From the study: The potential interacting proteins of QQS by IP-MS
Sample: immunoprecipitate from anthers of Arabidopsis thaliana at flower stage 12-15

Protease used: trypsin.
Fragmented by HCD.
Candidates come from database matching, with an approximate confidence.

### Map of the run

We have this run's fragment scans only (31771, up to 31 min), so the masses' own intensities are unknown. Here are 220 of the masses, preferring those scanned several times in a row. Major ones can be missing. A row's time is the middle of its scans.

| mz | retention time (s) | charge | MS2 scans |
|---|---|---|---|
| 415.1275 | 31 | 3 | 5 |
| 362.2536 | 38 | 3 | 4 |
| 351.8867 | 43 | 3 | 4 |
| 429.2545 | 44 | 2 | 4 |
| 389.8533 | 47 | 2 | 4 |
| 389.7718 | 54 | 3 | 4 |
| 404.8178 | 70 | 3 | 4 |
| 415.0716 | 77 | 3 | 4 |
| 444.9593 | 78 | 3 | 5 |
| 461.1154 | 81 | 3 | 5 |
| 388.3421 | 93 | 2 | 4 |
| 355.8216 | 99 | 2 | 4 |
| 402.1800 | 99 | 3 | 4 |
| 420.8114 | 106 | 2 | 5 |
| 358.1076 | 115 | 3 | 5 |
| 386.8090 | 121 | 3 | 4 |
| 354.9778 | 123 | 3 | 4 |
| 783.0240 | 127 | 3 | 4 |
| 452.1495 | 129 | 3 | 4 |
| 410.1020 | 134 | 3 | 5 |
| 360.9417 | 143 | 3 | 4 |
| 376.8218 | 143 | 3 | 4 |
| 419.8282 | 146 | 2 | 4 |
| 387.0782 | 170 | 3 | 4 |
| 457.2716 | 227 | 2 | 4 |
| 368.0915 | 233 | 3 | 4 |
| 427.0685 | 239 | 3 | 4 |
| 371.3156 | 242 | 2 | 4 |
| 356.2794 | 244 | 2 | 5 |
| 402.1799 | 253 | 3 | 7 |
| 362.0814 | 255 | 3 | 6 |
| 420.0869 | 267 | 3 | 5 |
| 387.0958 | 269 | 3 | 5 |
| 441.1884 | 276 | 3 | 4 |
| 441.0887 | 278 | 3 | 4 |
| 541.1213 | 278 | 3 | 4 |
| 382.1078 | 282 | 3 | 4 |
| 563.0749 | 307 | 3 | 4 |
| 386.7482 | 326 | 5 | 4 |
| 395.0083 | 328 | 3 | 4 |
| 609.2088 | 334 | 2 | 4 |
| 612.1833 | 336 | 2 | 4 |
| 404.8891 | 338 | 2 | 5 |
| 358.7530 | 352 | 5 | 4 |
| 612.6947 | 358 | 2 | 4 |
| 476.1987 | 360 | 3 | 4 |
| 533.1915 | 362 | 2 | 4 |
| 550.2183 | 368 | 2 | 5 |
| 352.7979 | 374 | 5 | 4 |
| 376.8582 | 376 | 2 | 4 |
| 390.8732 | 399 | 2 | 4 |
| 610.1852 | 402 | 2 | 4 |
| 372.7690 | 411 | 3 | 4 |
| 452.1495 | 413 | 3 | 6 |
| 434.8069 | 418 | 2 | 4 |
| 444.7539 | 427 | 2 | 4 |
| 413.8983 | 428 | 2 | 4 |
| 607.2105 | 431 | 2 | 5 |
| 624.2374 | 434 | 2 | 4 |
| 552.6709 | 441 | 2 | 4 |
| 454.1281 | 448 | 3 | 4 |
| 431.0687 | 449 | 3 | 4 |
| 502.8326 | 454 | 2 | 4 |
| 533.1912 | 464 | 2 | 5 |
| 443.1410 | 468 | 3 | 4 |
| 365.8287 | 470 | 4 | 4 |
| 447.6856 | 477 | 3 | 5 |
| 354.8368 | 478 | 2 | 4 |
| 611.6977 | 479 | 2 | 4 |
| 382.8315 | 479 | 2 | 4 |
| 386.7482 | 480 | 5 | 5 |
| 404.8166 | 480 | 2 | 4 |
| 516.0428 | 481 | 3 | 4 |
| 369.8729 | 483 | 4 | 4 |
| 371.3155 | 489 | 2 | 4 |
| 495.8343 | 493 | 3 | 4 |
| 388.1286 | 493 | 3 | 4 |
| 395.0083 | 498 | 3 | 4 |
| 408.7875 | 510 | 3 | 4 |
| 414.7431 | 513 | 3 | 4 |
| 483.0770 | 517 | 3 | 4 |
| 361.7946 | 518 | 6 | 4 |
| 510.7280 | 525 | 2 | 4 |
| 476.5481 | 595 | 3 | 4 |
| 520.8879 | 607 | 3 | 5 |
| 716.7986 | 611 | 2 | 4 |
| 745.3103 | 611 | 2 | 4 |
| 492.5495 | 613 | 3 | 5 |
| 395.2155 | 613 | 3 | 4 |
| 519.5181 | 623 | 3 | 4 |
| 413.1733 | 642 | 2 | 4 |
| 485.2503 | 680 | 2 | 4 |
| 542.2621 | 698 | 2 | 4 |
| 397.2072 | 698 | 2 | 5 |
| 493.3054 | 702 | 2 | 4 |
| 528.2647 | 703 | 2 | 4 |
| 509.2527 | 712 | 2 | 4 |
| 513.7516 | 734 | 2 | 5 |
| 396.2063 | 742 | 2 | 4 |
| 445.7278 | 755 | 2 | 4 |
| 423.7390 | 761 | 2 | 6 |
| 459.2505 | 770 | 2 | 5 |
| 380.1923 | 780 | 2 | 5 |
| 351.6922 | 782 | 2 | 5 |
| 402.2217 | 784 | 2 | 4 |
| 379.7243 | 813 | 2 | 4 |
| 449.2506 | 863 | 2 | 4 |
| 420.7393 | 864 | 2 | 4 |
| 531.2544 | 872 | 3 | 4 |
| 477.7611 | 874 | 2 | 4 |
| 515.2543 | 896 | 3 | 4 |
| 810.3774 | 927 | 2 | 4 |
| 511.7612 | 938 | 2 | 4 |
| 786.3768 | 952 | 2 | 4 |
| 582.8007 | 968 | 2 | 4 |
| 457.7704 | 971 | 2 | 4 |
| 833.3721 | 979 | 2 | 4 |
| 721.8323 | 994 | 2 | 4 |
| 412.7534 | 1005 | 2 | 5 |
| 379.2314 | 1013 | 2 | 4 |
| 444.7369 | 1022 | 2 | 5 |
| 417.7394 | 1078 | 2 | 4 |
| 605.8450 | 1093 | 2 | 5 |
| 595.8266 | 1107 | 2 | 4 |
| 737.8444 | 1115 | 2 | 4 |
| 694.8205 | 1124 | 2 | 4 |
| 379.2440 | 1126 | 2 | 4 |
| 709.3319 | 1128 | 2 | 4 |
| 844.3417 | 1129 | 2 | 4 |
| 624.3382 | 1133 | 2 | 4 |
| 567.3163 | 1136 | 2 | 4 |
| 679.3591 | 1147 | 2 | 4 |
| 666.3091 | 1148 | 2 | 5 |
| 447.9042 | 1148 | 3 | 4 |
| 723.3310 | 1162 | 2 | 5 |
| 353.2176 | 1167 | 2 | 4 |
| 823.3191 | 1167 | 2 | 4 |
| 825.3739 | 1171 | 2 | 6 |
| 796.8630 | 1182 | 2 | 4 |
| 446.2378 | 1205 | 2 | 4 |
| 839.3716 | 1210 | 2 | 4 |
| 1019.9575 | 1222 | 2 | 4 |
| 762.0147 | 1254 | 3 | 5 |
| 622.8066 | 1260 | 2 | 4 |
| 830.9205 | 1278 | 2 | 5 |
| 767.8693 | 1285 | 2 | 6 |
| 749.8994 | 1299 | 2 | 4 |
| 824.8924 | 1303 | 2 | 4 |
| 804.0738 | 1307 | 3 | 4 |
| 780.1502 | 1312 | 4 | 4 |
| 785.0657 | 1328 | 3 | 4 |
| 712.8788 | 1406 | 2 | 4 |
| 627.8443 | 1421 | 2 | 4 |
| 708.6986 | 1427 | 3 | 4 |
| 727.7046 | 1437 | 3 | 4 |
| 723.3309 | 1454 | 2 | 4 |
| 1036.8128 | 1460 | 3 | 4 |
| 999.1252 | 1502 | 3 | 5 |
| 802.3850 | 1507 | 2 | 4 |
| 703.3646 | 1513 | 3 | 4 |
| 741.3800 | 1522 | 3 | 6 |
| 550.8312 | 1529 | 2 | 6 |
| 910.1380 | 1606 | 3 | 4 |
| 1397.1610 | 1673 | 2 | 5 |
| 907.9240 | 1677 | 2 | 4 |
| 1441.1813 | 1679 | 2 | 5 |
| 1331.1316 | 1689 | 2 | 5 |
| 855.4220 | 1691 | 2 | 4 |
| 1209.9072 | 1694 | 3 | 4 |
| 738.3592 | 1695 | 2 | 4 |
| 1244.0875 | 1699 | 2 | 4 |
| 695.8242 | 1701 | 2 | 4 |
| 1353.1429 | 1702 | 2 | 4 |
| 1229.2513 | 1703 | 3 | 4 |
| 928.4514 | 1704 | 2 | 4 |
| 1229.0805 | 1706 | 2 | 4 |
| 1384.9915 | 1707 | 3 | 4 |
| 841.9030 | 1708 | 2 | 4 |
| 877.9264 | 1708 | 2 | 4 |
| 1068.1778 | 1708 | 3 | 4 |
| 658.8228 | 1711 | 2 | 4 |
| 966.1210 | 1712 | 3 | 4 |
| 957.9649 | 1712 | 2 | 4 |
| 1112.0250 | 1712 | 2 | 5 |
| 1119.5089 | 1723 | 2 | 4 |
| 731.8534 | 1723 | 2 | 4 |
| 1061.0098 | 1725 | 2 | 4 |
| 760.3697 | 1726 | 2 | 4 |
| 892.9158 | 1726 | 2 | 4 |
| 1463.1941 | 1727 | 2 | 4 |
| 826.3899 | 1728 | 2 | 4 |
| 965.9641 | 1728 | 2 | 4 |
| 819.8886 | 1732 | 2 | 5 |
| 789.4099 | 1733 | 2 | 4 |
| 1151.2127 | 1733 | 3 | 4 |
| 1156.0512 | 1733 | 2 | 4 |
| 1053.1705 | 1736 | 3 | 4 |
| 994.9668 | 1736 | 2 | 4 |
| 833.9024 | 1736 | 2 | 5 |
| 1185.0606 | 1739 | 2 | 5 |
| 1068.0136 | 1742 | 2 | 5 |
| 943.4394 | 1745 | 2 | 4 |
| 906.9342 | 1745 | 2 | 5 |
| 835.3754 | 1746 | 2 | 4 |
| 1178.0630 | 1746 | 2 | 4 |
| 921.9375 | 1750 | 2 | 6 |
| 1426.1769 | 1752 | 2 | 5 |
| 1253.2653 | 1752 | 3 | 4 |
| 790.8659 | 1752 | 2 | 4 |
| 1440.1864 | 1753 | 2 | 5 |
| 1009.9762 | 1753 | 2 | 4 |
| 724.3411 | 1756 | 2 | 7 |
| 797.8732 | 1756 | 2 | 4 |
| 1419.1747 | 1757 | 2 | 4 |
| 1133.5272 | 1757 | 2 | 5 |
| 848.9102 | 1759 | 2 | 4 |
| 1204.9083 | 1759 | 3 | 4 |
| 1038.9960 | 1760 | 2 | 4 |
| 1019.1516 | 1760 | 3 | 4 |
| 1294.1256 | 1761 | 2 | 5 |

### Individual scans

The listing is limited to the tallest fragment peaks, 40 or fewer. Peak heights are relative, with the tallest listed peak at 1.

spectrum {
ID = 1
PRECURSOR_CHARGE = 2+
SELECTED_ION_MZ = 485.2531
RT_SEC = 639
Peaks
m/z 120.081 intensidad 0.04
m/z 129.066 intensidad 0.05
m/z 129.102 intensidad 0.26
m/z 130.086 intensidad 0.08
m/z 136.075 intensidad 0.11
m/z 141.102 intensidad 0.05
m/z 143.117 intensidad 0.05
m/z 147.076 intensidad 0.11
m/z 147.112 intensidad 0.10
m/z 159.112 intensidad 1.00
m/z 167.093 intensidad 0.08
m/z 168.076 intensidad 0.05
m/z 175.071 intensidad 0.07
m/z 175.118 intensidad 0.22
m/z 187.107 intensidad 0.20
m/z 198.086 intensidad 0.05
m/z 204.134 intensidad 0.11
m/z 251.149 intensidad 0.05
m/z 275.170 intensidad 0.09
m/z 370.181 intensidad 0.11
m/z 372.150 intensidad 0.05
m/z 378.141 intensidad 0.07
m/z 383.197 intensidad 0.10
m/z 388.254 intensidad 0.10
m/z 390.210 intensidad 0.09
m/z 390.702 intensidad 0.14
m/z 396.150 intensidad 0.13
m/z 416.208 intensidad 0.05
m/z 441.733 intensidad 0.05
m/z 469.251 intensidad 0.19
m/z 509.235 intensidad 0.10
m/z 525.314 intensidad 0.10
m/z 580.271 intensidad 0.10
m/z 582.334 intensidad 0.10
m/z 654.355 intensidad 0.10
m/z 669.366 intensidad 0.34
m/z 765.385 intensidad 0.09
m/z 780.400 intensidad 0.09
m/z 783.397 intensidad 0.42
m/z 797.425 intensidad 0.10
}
Fragment matches: 159.112: a2; 783.397: y7; 129.102: y1-18; 187.107: b2; 396.150: internal-EEH; 204.134: y2; 388.254: y4; 147.112: y1; 654.355: y6; 509.235: internal-EEHL; 525.314: y5; 383.197: y7-18^2; 275.170: y3; 765.385: y7-18; 130.086: y1-17; 378.141: internal-EEH-18; 441.733: y8^2; 129.066: internal-AG; 251.149: internal-HL
Sequences that fit:
#1 SVEEHLAGK 99%
From: Elongation factor 1-beta 2 (At5g19510, Q9SCX3)

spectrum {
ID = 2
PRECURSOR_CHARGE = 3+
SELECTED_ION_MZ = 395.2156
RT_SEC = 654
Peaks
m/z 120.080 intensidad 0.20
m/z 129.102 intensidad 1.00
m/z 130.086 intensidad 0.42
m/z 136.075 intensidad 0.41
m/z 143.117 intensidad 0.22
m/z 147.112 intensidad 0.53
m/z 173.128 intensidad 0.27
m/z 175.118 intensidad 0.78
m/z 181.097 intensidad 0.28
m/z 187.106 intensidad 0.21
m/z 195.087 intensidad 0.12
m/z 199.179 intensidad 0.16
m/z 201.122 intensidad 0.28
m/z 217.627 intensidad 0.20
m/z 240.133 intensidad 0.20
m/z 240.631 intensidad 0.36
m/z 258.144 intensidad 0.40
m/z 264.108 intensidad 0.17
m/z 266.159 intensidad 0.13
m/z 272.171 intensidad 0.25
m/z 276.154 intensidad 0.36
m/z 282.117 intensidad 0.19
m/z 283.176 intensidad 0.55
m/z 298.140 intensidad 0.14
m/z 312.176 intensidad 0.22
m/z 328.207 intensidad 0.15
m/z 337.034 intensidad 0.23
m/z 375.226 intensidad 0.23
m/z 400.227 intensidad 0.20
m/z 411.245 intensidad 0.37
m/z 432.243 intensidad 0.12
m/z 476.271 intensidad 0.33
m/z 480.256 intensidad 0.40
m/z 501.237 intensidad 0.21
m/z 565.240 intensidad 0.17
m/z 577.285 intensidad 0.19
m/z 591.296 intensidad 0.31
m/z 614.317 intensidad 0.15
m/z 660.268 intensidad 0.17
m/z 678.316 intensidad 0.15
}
Fragment matches: 129.102: y1-18; 147.112: y1; 130.086: y1-17; 480.256: b4; 258.144: y2-18; 240.631: b4^2; 276.154: y2; 476.271: y4; 591.296: y5; 375.226: y3; 266.159: b2
Sequences that fit:
#1 HKVDIDTVEK 99%
From: T-complex protein 1 subunit epsilon (CCT5, O04450)

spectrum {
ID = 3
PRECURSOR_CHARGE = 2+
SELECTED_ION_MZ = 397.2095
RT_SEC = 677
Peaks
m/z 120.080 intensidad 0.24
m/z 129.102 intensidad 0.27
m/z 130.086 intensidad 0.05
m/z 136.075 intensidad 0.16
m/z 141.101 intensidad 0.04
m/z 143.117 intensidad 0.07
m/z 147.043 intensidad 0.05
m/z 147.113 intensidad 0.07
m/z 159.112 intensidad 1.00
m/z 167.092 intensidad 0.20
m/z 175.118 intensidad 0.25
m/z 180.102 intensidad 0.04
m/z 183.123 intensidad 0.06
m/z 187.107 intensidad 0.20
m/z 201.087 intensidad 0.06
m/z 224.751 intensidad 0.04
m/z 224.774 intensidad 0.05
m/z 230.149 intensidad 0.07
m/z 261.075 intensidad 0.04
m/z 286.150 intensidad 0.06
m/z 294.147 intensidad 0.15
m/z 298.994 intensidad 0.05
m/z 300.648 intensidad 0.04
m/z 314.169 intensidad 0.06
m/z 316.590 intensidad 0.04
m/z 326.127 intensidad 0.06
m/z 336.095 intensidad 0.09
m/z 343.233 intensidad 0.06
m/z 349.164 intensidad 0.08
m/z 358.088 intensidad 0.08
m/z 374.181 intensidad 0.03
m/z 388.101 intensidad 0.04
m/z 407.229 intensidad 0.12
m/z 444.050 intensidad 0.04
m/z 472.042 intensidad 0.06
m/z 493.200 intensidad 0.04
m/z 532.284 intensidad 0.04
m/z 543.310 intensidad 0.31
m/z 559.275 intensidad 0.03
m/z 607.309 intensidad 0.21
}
Fragment matches: 159.112: a2; 543.310: y5-64; 129.102: y1-18; 607.309: y5; 187.107: b2; 294.147: y2; 407.229: y3; 147.113: y1; 230.149: a3; 314.169: internal-AEI; 343.233: y3-64; 201.087: internal-AE; 130.086: y1-17
Sequences that fit:
#1 SVAEIM[Oxidation]K 95%
From: Probable 6-phosphogluconolactonase 5 (PGL5, Q8LEV7)

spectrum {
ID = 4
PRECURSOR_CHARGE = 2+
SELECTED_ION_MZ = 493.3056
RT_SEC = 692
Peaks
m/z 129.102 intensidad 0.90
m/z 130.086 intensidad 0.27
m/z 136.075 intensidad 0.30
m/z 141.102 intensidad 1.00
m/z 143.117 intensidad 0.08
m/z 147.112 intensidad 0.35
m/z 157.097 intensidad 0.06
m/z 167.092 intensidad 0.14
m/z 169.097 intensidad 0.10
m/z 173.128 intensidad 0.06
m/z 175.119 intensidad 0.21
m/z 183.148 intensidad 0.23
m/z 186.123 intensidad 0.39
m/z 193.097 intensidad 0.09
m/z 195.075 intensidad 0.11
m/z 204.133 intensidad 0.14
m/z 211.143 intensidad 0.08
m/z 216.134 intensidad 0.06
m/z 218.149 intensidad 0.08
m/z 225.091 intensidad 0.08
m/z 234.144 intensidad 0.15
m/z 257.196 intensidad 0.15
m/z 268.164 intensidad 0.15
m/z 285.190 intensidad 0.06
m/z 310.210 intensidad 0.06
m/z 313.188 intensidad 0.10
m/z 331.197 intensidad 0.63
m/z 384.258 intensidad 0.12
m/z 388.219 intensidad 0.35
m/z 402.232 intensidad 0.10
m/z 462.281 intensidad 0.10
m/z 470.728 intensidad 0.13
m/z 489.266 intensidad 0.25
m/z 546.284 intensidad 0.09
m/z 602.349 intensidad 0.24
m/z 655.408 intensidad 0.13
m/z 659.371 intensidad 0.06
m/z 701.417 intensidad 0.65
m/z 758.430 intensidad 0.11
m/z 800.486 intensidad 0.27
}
Fragment matches: 141.102: internal-AP-28; 129.102: y1-18; 701.417: y7; 331.197: y3; 186.123: b1; 147.112: y1; 130.086: y1-17; 800.486: y8; 489.266: y5; 602.349: y6; 234.144: y2; 268.164: b2-17; 257.196: a2; 655.408: b6; 384.258: b3; 169.097: internal-AP; 313.188: y3-18; 402.232: y4; 216.134: y2-18; 285.190: b2
Sequences that fit:
#1 [Carbamidomethyl]-KVVISAPSK 90%
From: Glyceraldehyde-3-phosphate dehydrogenase GAPC2, cytosolic (GAPC2, Q9FX54) (or a close relative)

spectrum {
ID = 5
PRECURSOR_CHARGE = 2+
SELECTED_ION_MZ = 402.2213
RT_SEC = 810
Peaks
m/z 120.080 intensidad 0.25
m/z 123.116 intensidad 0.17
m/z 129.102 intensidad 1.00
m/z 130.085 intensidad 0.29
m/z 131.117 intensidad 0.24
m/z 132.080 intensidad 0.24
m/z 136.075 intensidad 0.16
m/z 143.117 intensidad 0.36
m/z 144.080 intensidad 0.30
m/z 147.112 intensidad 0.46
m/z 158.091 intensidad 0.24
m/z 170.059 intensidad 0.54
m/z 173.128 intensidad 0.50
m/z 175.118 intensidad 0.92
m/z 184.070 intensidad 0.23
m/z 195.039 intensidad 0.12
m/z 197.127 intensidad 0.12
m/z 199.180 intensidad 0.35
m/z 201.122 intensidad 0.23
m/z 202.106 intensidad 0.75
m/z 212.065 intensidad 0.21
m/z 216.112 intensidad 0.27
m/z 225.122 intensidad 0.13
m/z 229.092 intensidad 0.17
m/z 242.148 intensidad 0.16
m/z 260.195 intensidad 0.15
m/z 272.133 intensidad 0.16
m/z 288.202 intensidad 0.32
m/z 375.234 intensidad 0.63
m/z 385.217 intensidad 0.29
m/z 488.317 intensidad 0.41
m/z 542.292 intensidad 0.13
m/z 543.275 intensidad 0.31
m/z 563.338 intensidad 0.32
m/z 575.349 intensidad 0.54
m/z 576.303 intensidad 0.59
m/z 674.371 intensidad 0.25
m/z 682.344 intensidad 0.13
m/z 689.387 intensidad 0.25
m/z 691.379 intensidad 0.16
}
Fragment matches: 175.118: y1; 375.234: y3; 575.349: y5; 488.317: y4; 288.202: y2; 689.387: y6; 158.091: y1-17; 212.065: b2-17; 229.092: b2
Sequences that fit:
#1 NNSLSLR 50%
#2 NNSISLR 50%
From: Large ribosomal subunit protein eL15z (RPL15A, O23515) (or a close relative)

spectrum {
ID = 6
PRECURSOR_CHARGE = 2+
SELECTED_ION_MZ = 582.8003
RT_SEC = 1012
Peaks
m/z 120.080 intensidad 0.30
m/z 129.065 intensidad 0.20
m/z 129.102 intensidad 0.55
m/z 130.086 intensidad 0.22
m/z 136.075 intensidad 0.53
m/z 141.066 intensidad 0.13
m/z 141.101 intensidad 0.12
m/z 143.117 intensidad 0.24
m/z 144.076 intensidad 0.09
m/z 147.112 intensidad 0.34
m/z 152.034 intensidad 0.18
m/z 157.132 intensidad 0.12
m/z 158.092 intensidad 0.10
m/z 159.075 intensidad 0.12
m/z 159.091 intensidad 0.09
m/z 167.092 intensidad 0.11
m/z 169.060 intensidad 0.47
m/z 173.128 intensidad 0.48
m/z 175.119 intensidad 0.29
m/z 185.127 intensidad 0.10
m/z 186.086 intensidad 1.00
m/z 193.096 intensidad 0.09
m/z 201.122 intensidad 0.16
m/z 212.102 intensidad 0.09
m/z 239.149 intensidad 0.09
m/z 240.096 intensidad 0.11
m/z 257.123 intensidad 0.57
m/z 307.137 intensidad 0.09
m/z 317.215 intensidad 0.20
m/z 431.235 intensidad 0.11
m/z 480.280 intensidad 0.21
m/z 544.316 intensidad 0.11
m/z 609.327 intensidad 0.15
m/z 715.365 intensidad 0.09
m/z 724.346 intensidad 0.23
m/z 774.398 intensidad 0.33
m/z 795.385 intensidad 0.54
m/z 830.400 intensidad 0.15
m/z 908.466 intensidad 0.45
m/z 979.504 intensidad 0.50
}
Fragment matches: 186.086: b2; 257.123: b3; 129.102: y1-18; 795.385: y7; 136.075: imm. Y; 979.504: y9; 169.060: b2-17; 908.466: y8; 147.112: y1; 724.346: y6; 130.086: y1-17; 480.280: y4; 317.215: y3; 609.327: y5; 157.132: internal-AL-28; 240.096: b3-17; 158.092: a2; 185.127: internal-AL
Sequences that fit:
#1 GQALADEYGIK 99%
From: Ras-related protein RABE1c (RABE1C, P28186) (or a close relative)

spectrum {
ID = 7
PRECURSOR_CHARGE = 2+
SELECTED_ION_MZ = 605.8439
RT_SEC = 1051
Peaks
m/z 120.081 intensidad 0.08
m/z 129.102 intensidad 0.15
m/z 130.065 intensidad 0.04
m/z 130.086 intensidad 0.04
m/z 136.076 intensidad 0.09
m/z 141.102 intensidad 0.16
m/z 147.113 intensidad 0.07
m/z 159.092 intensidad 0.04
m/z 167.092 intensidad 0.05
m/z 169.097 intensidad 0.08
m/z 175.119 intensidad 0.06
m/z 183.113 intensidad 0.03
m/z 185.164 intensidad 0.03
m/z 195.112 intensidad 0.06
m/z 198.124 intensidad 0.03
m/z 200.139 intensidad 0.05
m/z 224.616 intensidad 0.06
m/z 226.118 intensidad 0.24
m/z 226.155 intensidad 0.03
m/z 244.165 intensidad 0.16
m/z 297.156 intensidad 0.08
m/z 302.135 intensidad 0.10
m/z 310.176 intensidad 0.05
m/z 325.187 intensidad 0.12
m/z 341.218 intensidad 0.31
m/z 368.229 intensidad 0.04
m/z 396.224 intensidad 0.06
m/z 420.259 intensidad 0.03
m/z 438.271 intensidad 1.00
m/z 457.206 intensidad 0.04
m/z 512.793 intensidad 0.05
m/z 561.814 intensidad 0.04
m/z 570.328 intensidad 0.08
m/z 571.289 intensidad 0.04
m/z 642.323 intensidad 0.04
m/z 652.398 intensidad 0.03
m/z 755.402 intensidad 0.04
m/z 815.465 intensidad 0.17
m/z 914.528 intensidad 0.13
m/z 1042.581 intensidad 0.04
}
Fragment matches: 438.271: y4; 341.218: y3; 226.118: internal-PQ; 815.465: y7; 244.165: y2; 141.102: a2; 129.102: y1-18; 914.528: y8; 325.187: internal-PQV; 136.076: imm. Y; 297.156: b3; 570.328: y10^2; 169.097: b2; 147.113: y1; 396.224: b4; 195.112: internal-PP; 512.793: y9-18^2; 1042.581: y9; 755.402: b7-18; 368.229: a4; 130.086: y1-17; 642.323: b6-18; 561.814: y10-17^2; 226.155: y2-18; 198.124: internal-PQ-28; 652.398: y6; 420.259: y4-18
Sequences that fit:
#1 APQVYTIPPPK 99%

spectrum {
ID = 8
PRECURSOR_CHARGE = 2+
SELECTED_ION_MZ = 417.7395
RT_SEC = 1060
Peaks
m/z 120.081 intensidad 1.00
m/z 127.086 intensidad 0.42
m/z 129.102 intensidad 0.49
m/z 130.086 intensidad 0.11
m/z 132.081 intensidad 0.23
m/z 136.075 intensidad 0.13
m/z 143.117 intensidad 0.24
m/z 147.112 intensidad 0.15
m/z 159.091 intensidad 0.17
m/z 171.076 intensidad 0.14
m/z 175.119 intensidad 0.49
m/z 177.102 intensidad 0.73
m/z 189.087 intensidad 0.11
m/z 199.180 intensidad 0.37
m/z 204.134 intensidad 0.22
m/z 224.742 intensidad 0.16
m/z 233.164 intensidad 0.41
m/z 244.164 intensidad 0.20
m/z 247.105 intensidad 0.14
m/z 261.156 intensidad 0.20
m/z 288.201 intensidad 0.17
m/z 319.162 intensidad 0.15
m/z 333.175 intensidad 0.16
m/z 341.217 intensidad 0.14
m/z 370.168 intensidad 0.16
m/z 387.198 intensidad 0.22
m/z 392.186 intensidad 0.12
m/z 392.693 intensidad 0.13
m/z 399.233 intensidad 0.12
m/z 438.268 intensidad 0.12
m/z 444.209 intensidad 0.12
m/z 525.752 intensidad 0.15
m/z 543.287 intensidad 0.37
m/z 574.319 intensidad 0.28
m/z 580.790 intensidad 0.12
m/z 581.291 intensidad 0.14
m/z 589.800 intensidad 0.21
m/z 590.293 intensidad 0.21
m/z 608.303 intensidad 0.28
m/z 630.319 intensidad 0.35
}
Fragment matches: 120.081: imm. F; 129.102: y1-18; 199.180: a2; 574.319: b5; 608.303: y6; 204.134: y2; 590.293: y6-18; 261.156: y3; 147.112: y1; 130.086: y1-17
Sequences that fit:
#1 LIEAFGGK 95%
From: 2-hydroxyacyl-CoA lyase (HACL, Q9LF46)

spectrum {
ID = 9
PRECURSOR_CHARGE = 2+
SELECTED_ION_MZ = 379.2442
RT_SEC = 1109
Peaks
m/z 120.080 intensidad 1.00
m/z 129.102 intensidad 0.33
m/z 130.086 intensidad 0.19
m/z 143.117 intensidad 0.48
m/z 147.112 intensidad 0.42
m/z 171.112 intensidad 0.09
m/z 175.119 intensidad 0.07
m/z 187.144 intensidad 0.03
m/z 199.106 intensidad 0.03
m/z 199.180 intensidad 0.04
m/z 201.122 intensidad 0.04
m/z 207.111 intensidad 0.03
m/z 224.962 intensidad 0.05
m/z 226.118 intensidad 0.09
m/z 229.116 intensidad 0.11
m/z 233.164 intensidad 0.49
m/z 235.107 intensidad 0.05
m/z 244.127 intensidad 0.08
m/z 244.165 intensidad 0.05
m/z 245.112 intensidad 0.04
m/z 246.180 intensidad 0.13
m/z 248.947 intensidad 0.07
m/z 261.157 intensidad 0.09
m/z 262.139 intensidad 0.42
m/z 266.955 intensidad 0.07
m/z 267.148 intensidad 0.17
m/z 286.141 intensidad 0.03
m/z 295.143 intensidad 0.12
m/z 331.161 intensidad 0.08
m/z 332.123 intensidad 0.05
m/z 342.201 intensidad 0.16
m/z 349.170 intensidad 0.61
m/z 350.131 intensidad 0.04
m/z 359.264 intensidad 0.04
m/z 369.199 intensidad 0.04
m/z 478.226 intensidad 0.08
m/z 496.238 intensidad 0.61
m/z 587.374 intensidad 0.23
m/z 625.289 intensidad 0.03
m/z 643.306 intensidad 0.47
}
Fragment matches: 143.117: a2; 147.112: y1; 129.102: y1-18; 587.374: y5; 130.086: y1-17; 342.201: internal-DIL; 246.180: y2; 171.112: b2; 359.264: y3; 286.141: b3
Sequences that fit:
#1 AVDILVK 75%
#2 AVDLIVK 15%
From: Topless-related protein 1 (TPR1, Q0WV90) (or a close relative)

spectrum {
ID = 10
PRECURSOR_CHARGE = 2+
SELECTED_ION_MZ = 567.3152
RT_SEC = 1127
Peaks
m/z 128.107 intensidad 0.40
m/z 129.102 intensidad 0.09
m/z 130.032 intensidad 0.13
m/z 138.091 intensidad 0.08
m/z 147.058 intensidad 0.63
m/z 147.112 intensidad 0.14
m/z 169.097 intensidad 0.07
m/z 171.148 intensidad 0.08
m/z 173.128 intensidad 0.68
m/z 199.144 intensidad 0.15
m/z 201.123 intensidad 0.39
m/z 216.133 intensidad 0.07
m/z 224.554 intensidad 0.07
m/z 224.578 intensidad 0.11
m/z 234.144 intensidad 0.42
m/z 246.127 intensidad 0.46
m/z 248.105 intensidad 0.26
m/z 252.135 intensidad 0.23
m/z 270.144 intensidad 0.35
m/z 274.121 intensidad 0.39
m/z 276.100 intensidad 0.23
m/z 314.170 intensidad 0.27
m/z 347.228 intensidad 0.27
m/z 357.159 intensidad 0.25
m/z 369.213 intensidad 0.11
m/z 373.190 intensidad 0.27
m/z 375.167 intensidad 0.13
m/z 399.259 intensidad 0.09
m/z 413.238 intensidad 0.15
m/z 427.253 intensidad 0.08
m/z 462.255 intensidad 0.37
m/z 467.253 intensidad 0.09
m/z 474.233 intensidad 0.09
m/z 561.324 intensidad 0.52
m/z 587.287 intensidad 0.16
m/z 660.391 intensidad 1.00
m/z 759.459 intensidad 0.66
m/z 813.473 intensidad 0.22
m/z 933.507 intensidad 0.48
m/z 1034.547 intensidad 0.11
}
Fragment matches: 660.391: y6; 173.128: a2; 759.459: y7; 561.324: y5; 933.507: y8; 246.127: internal-C[Propionamide]V-28; 234.144: y2; 274.121: internal-C[Propionamide]V; 201.123: b2; 462.255: y4; 314.170: internal-VVD; 373.190: internal-C[Propionamide]VV; 347.228: y3; 248.105: internal-TC[Propionamide]-28; 357.159: b3-18; 276.100: internal-TC[Propionamide]; 199.144: internal-VV; 413.238: internal-VVVD; 147.112: y1; 375.167: b3; 1034.547: y9; 474.233: b4; 467.253: y8^2; 129.102: y1-18; 427.253: internal-VVDI; 171.148: internal-VV-28; 216.133: y2-18
Sequences that fit:
#1 VTC[Propionamide]VVVDISK 90%

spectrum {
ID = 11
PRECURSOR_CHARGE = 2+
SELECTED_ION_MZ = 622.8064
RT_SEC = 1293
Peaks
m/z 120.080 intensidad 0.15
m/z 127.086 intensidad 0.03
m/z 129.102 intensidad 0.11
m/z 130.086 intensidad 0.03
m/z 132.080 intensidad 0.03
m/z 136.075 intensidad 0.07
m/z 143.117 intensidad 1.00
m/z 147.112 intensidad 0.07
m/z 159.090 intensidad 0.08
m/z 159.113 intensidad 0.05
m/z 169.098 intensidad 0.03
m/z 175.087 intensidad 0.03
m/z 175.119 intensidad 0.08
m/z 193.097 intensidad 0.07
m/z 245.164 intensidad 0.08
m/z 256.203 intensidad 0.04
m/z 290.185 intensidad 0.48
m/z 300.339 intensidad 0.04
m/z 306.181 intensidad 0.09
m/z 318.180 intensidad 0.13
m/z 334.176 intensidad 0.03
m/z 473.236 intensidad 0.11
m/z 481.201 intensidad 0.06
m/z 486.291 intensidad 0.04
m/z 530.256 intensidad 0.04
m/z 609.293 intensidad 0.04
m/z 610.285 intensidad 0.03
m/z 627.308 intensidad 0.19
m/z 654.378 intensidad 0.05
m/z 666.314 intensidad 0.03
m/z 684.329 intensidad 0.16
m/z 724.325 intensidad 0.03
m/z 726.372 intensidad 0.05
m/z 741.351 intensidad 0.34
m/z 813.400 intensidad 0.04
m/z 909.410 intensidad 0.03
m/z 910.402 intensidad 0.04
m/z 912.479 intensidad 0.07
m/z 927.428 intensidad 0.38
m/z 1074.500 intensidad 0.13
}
Fragment matches: 143.117: a1; 290.185: a2; 927.428: y9; 741.351: y8; 627.308: y6; 684.329: y7; 120.080: imm. F; 1074.500: y10; 318.180: b2; 473.236: y4; 129.102: y1-18; 159.090: imm. W; 147.112: y1; 481.201: internal-PGPND; 530.256: y5; 910.402: y9-17; 609.293: y6-18; 610.285: y6-17; 130.086: y1-17; 666.314: y7-18; 724.325: y8-17
Sequences that fit:
#1 [Carbamidomethyl]-IFWGGPGPNDK 80%
From: Probable voltage-gated potassium channel subunit beta (KAB1, O23016), if the peptide is right

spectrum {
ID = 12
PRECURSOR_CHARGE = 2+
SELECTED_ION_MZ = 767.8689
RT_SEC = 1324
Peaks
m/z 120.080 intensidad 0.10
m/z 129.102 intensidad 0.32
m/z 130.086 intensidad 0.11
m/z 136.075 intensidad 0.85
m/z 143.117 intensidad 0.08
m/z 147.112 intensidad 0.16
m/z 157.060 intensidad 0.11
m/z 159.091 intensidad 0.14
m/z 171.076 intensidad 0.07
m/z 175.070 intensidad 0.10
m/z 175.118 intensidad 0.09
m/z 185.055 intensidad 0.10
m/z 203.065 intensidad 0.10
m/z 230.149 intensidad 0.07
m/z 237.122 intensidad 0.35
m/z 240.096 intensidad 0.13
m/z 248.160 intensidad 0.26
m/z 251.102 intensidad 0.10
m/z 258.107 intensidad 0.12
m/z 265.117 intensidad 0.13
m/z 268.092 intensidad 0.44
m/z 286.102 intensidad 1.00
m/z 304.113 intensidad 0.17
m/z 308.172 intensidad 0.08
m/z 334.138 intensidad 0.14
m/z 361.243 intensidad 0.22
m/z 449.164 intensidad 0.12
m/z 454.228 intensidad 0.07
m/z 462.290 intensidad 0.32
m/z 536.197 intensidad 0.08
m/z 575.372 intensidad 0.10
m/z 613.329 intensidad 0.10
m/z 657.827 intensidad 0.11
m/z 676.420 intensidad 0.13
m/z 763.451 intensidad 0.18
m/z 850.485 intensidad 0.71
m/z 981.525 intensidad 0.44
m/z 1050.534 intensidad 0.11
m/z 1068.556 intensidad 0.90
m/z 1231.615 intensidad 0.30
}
Fragment matches: 286.102: b3-18; 1068.556: y10; 136.075: imm. Y; 850.485: y8; 981.525: y9; 237.122: internal-TY-28; 129.102: y1-18; 462.290: y4; 1231.615: y11; 248.160: y2; 361.243: y3; 763.451: y7; 304.113: b3; 147.112: y1; 265.117: internal-TY; 676.420: y6; 449.164: b4-18; 657.827: y12-18^2; 130.086: y1-17; 251.102: internal-YS; 203.065: b2; 175.070: a2; 575.372: y5; 185.055: b2-18; 536.197: b5-18; 230.149: y2-18
Sequences that fit:
#1 DSTYSMSSTLTLTK 99%

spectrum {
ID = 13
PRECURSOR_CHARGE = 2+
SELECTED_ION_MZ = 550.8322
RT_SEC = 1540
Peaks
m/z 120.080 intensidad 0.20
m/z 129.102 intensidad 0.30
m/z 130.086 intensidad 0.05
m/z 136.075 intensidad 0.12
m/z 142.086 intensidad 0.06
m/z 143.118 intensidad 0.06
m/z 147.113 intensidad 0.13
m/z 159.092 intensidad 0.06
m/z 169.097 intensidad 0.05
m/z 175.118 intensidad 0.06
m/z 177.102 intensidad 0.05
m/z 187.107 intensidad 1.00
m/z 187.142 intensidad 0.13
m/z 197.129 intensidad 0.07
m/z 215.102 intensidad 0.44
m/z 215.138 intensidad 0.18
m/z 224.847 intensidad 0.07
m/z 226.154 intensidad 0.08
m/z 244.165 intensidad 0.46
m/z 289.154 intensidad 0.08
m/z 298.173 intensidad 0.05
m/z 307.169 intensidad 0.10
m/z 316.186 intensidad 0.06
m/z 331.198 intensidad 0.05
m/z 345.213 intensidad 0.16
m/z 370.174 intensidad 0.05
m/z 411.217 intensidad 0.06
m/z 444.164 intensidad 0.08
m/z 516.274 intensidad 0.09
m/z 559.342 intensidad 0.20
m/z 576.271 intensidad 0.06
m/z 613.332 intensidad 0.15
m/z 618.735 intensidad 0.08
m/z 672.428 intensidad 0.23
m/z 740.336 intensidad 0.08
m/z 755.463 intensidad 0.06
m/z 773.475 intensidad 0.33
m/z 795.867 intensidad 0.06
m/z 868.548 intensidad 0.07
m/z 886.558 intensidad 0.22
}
Fragment matches: 187.107: a2; 244.165: y2; 215.102: b2; 773.475: y7; 129.102: y1-18; 672.428: y6; 886.558: y8; 559.342: y5; 215.138: internal-LT; 345.213: y3; 187.142: internal-LT-28; 147.113: y1; 226.154: y2-18; 868.548: y8-18; 197.129: internal-LT-18; 316.186: internal-TIT; 755.463: y7-18; 298.173: internal-TIT-18; 130.086: y1-17
Sequences that fit:
#1 DVLTITLTPK 99%

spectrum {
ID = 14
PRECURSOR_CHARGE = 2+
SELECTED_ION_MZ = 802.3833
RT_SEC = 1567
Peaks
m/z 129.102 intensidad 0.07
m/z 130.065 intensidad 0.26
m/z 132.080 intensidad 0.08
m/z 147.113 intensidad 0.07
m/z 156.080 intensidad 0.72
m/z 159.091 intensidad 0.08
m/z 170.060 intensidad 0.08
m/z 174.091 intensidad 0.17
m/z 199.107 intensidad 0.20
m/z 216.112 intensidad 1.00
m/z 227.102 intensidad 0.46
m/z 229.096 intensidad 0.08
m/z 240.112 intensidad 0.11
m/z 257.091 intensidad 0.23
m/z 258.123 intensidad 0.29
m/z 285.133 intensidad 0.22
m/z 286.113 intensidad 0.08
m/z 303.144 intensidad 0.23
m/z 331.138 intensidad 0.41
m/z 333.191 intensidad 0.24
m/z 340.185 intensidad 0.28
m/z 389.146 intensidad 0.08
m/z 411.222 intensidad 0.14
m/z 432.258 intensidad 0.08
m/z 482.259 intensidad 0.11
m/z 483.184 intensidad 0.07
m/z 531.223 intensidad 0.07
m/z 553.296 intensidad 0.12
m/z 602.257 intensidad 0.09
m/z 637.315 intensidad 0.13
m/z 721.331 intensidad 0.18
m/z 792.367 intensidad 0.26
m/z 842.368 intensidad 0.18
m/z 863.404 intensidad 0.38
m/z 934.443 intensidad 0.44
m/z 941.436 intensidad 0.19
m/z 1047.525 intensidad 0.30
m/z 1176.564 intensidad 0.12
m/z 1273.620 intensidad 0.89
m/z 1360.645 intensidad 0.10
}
Fragment matches: 216.112: a1; 1273.620: y11; 227.102: internal-PE; 934.443: y8; 331.138: b2; 863.404: y7; 1047.525: y9; 340.185: internal-PEL; 792.367: y6; 333.191: y2; 303.144: a2; 199.107: internal-PE-28; 721.331: y5; 411.222: internal-PELA; 637.315: y11^2; 1176.564: y10; 553.296: internal-PELAAA; 482.259: internal-PELAA; 1360.645: y12; 432.258: y3; 159.091: imm. W; 389.146: internal-C[Carbamidomethyl]EV; 129.102: y1-18; 147.113: y1
Sequences that fit:
#1 [Carbamidomethyl]-WSPELAAAC[Carbamidomethyl]EVWK 85%
From: Ribulose bisphosphate carboxylase large chain (rbcL, O03042)

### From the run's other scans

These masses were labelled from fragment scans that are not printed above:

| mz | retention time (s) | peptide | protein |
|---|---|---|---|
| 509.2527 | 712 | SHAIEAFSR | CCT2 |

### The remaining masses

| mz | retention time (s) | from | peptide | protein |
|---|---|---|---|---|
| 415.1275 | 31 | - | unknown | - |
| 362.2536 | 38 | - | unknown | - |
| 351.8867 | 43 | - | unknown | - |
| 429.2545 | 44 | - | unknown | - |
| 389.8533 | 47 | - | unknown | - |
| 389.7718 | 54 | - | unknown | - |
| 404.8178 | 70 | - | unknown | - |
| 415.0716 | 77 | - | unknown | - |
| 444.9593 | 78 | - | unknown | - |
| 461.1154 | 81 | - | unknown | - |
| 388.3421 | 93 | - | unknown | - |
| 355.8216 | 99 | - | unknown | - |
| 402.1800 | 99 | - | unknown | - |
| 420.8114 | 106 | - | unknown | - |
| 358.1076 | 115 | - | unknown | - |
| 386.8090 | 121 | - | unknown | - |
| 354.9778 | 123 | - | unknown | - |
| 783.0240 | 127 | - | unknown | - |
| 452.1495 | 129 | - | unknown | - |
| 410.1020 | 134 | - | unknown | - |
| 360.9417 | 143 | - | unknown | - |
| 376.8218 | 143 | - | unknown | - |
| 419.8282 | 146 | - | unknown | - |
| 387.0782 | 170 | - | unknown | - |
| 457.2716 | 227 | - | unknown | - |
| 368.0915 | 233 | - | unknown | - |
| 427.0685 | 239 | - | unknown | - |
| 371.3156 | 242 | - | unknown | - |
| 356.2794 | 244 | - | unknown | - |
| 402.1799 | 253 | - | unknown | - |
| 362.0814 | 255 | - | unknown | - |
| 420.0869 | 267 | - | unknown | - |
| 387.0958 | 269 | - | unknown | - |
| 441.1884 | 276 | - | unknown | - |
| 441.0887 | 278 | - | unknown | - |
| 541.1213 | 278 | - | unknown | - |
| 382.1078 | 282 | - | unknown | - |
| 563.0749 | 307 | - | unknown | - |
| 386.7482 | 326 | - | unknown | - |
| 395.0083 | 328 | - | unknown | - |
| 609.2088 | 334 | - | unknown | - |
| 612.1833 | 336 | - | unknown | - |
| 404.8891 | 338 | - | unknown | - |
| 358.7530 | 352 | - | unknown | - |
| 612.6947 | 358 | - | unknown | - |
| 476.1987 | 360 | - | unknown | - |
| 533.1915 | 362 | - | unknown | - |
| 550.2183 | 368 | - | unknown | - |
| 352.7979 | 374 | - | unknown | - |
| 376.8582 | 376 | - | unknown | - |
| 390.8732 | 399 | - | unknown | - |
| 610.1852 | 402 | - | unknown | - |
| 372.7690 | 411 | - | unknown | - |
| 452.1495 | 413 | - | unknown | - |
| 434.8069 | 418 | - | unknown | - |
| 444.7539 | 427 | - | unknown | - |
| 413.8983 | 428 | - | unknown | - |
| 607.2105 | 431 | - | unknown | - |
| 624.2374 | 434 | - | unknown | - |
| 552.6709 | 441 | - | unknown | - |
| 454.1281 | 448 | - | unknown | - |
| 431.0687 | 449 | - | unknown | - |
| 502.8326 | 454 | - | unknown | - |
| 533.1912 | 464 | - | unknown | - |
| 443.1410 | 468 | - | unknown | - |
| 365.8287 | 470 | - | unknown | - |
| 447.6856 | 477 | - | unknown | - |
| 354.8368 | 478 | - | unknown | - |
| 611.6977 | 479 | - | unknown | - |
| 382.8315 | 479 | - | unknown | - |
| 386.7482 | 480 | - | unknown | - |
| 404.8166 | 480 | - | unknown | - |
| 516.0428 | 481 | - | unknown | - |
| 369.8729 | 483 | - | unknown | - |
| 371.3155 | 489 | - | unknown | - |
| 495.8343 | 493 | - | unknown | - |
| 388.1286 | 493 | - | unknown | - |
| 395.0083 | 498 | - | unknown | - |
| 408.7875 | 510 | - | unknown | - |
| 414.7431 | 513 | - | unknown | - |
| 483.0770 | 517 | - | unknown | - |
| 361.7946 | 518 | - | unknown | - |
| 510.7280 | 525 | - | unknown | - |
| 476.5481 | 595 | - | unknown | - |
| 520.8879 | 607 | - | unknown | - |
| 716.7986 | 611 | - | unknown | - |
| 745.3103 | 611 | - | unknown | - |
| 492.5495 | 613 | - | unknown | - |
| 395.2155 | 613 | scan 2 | HKVDIDTVEK | CCT5 |
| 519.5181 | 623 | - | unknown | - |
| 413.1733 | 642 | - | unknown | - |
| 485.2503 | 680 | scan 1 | SVEEHLAGK | At5g19510 |
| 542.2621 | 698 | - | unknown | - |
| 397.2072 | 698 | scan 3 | SVAEIM[Oxidation]K | PGL5 |
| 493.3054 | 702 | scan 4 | [Carbamidomethyl]-KVVISAPSK | GAPC2 (or a close relative) |
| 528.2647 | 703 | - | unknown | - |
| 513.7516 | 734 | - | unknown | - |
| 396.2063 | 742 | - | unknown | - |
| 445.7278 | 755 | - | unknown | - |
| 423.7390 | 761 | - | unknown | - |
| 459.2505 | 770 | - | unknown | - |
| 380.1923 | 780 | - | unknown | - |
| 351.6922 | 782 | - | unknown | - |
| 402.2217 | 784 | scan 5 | NNSLSLR (I or L uncertain) | RPL15A (or a close relative) |
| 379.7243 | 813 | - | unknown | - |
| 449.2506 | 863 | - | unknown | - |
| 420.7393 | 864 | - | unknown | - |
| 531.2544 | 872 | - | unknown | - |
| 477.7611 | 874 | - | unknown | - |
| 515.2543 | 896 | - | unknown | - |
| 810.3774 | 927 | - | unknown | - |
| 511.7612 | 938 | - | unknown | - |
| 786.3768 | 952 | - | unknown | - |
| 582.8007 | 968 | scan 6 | GQALADEYGIK | RABE1C (or a close relative) |
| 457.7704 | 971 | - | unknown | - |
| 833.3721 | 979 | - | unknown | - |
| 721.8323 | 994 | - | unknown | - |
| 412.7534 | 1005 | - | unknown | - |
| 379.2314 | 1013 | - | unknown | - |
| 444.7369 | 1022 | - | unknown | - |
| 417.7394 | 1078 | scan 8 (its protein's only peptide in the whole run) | LIEAFGGK | HACL (rests on one peptide) |
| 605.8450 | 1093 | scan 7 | APQVYTIPPPK | - |
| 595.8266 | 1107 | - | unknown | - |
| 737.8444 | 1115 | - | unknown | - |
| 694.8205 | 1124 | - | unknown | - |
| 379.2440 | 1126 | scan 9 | AVDILVK (I or L uncertain) | TPR1 (or a close relative) |
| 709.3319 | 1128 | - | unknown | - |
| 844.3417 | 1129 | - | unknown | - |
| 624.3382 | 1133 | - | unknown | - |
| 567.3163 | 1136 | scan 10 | VTC[Propionamide]VVVDISK | - |
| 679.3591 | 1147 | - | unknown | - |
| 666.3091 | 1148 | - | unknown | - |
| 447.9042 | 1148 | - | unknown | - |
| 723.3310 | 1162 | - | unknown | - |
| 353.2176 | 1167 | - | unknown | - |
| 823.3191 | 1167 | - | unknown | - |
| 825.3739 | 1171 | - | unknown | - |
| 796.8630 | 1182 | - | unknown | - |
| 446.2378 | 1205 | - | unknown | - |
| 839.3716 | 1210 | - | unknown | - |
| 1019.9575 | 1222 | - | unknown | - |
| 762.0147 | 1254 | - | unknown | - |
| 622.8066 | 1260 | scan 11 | [Carbamidomethyl]-IFWGGPGPNDK (uncertain) | KAB1, if the peptide is right |
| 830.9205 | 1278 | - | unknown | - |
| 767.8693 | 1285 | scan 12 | DSTYSMSSTLTLTK | - |
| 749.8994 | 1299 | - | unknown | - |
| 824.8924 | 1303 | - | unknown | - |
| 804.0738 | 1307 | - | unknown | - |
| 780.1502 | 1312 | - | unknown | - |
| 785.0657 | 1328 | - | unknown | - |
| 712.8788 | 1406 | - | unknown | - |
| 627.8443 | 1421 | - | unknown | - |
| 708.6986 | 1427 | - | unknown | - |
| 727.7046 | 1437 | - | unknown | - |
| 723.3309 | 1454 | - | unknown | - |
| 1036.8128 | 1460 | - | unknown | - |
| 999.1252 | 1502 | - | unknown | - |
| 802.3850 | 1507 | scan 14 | [Carbamidomethyl]-WSPELAAAC[Carbamidomethyl]EVWK | rbcL |
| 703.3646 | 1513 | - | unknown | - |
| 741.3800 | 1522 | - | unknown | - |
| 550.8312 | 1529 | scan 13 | DVLTITLTPK | - |
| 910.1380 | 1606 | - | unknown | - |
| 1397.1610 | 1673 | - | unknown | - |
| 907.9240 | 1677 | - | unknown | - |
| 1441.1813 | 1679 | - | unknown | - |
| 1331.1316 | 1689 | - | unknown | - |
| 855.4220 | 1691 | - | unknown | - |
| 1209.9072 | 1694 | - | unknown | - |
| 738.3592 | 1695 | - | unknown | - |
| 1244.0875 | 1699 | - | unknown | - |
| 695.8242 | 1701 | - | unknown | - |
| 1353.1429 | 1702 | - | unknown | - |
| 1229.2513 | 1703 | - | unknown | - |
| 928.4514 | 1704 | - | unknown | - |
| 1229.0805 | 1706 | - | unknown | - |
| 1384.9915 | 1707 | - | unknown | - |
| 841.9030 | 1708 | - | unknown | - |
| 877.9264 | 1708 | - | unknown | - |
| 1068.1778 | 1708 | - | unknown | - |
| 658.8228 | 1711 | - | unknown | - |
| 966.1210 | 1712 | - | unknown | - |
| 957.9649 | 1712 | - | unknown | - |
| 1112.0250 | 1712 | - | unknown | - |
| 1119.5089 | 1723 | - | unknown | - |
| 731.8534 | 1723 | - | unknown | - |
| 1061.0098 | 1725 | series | likely an ethoxylated polymer, one of a series 44.026 Da apart in neutral mass | - |
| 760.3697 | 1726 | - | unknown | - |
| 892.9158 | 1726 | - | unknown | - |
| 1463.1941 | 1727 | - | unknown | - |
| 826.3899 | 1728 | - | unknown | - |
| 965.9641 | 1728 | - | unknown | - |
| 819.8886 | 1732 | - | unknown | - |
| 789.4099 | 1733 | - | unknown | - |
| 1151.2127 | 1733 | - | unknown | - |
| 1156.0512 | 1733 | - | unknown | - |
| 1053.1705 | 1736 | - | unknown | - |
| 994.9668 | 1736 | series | likely an ethoxylated polymer, one of a series 44.026 Da apart in neutral mass | - |
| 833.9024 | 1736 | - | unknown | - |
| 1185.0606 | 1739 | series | likely an ethoxylated polymer, one of a series 44.026 Da apart in neutral mass | - |
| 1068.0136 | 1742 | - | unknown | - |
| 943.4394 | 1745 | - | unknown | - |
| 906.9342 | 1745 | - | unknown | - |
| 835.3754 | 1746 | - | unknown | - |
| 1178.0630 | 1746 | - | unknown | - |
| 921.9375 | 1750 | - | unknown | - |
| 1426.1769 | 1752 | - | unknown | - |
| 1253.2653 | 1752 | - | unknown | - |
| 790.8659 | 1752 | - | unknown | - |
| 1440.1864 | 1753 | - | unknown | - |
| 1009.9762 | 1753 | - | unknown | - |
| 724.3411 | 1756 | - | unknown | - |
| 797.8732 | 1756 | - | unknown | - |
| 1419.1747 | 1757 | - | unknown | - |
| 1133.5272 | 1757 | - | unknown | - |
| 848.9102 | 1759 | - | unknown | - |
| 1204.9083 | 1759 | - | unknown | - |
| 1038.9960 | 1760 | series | likely an ethoxylated polymer, one of a series 44.026 Da apart in neutral mass | - |
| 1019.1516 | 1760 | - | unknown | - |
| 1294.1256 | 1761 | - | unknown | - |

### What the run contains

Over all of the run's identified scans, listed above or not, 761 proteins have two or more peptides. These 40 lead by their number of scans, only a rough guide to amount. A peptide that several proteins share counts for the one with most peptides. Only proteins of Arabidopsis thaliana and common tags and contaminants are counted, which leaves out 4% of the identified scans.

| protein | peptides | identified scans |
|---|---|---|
| Ribulose bisphosphate carboxylase large chain (rbcL, O03042) | 41 | 95 |
| Nitrilase 1 (NIT1, P32961) | 27 | 71 |
| Probable 2,3-bisphosphoglycerate-independent phosphoglycerate mutase 2 (PGM2, Q9M9K1) | 34 | 63 |
| Lipoxygenase 2, chloroplastic (LOX2, P38418) | 34 | 51 |
| Keratin, type II cytoskeletal 1 (KRT1, P04264, Homo sapiens), a common contaminant | 30 | 51 |
| 5-methyltetrahydropteroyltriglutamate--homocysteine methyltransferase 1 (MS1, O50008) | 28 | 44 |
| Elongation factor 1-alpha 1 (A1, P0DH99) | 23 | 44 |
| Keratin, type I cytoskeletal 10 (KRT10, P13645, Homo sapiens), a common contaminant | 30 | 43 |
| Tubulin alpha-5 chain (TUBA5, B9DHQ0) | 21 | 36 |
| Glyceraldehyde-3-phosphate dehydrogenase GAPC2, cytosolic (GAPC2, Q9FX54) | 20 | 36 |
| Adenosine kinase 1 (ADK1, Q9SF85) | 16 | 36 |
| Ribulose bisphosphate carboxylase/oxygenase activase, chloroplastic (RCA, P10896) | 19 | 35 |
| Glyceraldehyde-3-phosphate dehydrogenase GAPB, chloroplastic (GAPB, P25857) | 18 | 35 |
| Eukaryotic initiation factor 4A-1 (EIF4A1, P41376) | 20 | 34 |
| Phosphoglycerate kinase 1, chloroplastic (PGK1, Q9LD57) | 20 | 33 |
| Tubulin beta-3 chain (TUBB3, Q9ASR0) | 19 | 32 |
| S-adenosylmethionine synthase 3 (METK3, Q9SJL8) | 17 | 31 |
| Clathrin heavy chain 2 (CHC2, Q0WLB5) | 27 | 29 |
| Glyceraldehyde-3-phosphate dehydrogenase GAPA1, chloroplastic (GAPA1, P25856) | 15 | 29 |
| Chaperone protein ClpC1, chloroplastic (CLPC1, Q9FI56) | 23 | 28 |
| Keratin, type I cytoskeletal 9 (KRT9, P35527, Homo sapiens), a common contaminant | 21 | 28 |
| Fructose-bisphosphate aldolase 8, cytosolic (FBA8, Q9LF98) | 20 | 28 |
| Catalase-3 (CAT3, Q42547) | 16 | 28 |
| Elongation factor 2 (LOS1, Q9ASR1) | 21 | 27 |
| Keratin, type II cytoskeletal 2 epidermal (KRT2, P35908, Homo sapiens), a common contaminant | 19 | 26 |
| Phosphoserine aminotransferase 1, chloroplastic (PSAT1, Q96255) | 18 | 26 |
| Ribulose bisphosphate carboxylase small subunit 1A, chloroplastic (RBCS-1A, P10795) | 13 | 26 |
| ATP synthase subunit beta, chloroplastic (atpB, P19366) | 17 | 25 |
| Probable cinnamyl alcohol dehydrogenase 9 (CAD9, P42734) | 15 | 24 |
| L-ascorbate peroxidase 1, cytosolic (APX1, Q05431) | 11 | 24 |
| Tripeptidyl-peptidase 2 (TPP2, F4JVN6) | 20 | 23 |
| Actin-7 (ACT7, P53492) | 16 | 23 |
| Probable elongation factor 1-gamma 2 (At1g57720, Q9FVT2) | 20 | 22 |
| Heat shock protein 90-3 (HSP90-3, P51818) (or a close relative) | 18 | 22 |
| ATP synthase subunit alpha, chloroplastic (atpA, P56757) | 15 | 22 |
| Alcohol dehydrogenase class-3 (ADH2, Q96533) | 14 | 22 |
| Heat shock 70 kDa protein 1 (HSP70-1, P22953) | 16 | 21 |
| Bifunctional enolase 2/transcriptional activator (ENO2, P25696) | 13 | 21 |
| Beta carbonic anhydrase 2, chloroplastic (BCA2, P42737) | 13 | 21 |
| Chlorophyll a-b binding protein CP26, chloroplastic (LHCB5, Q9XF89) | 12 | 21 |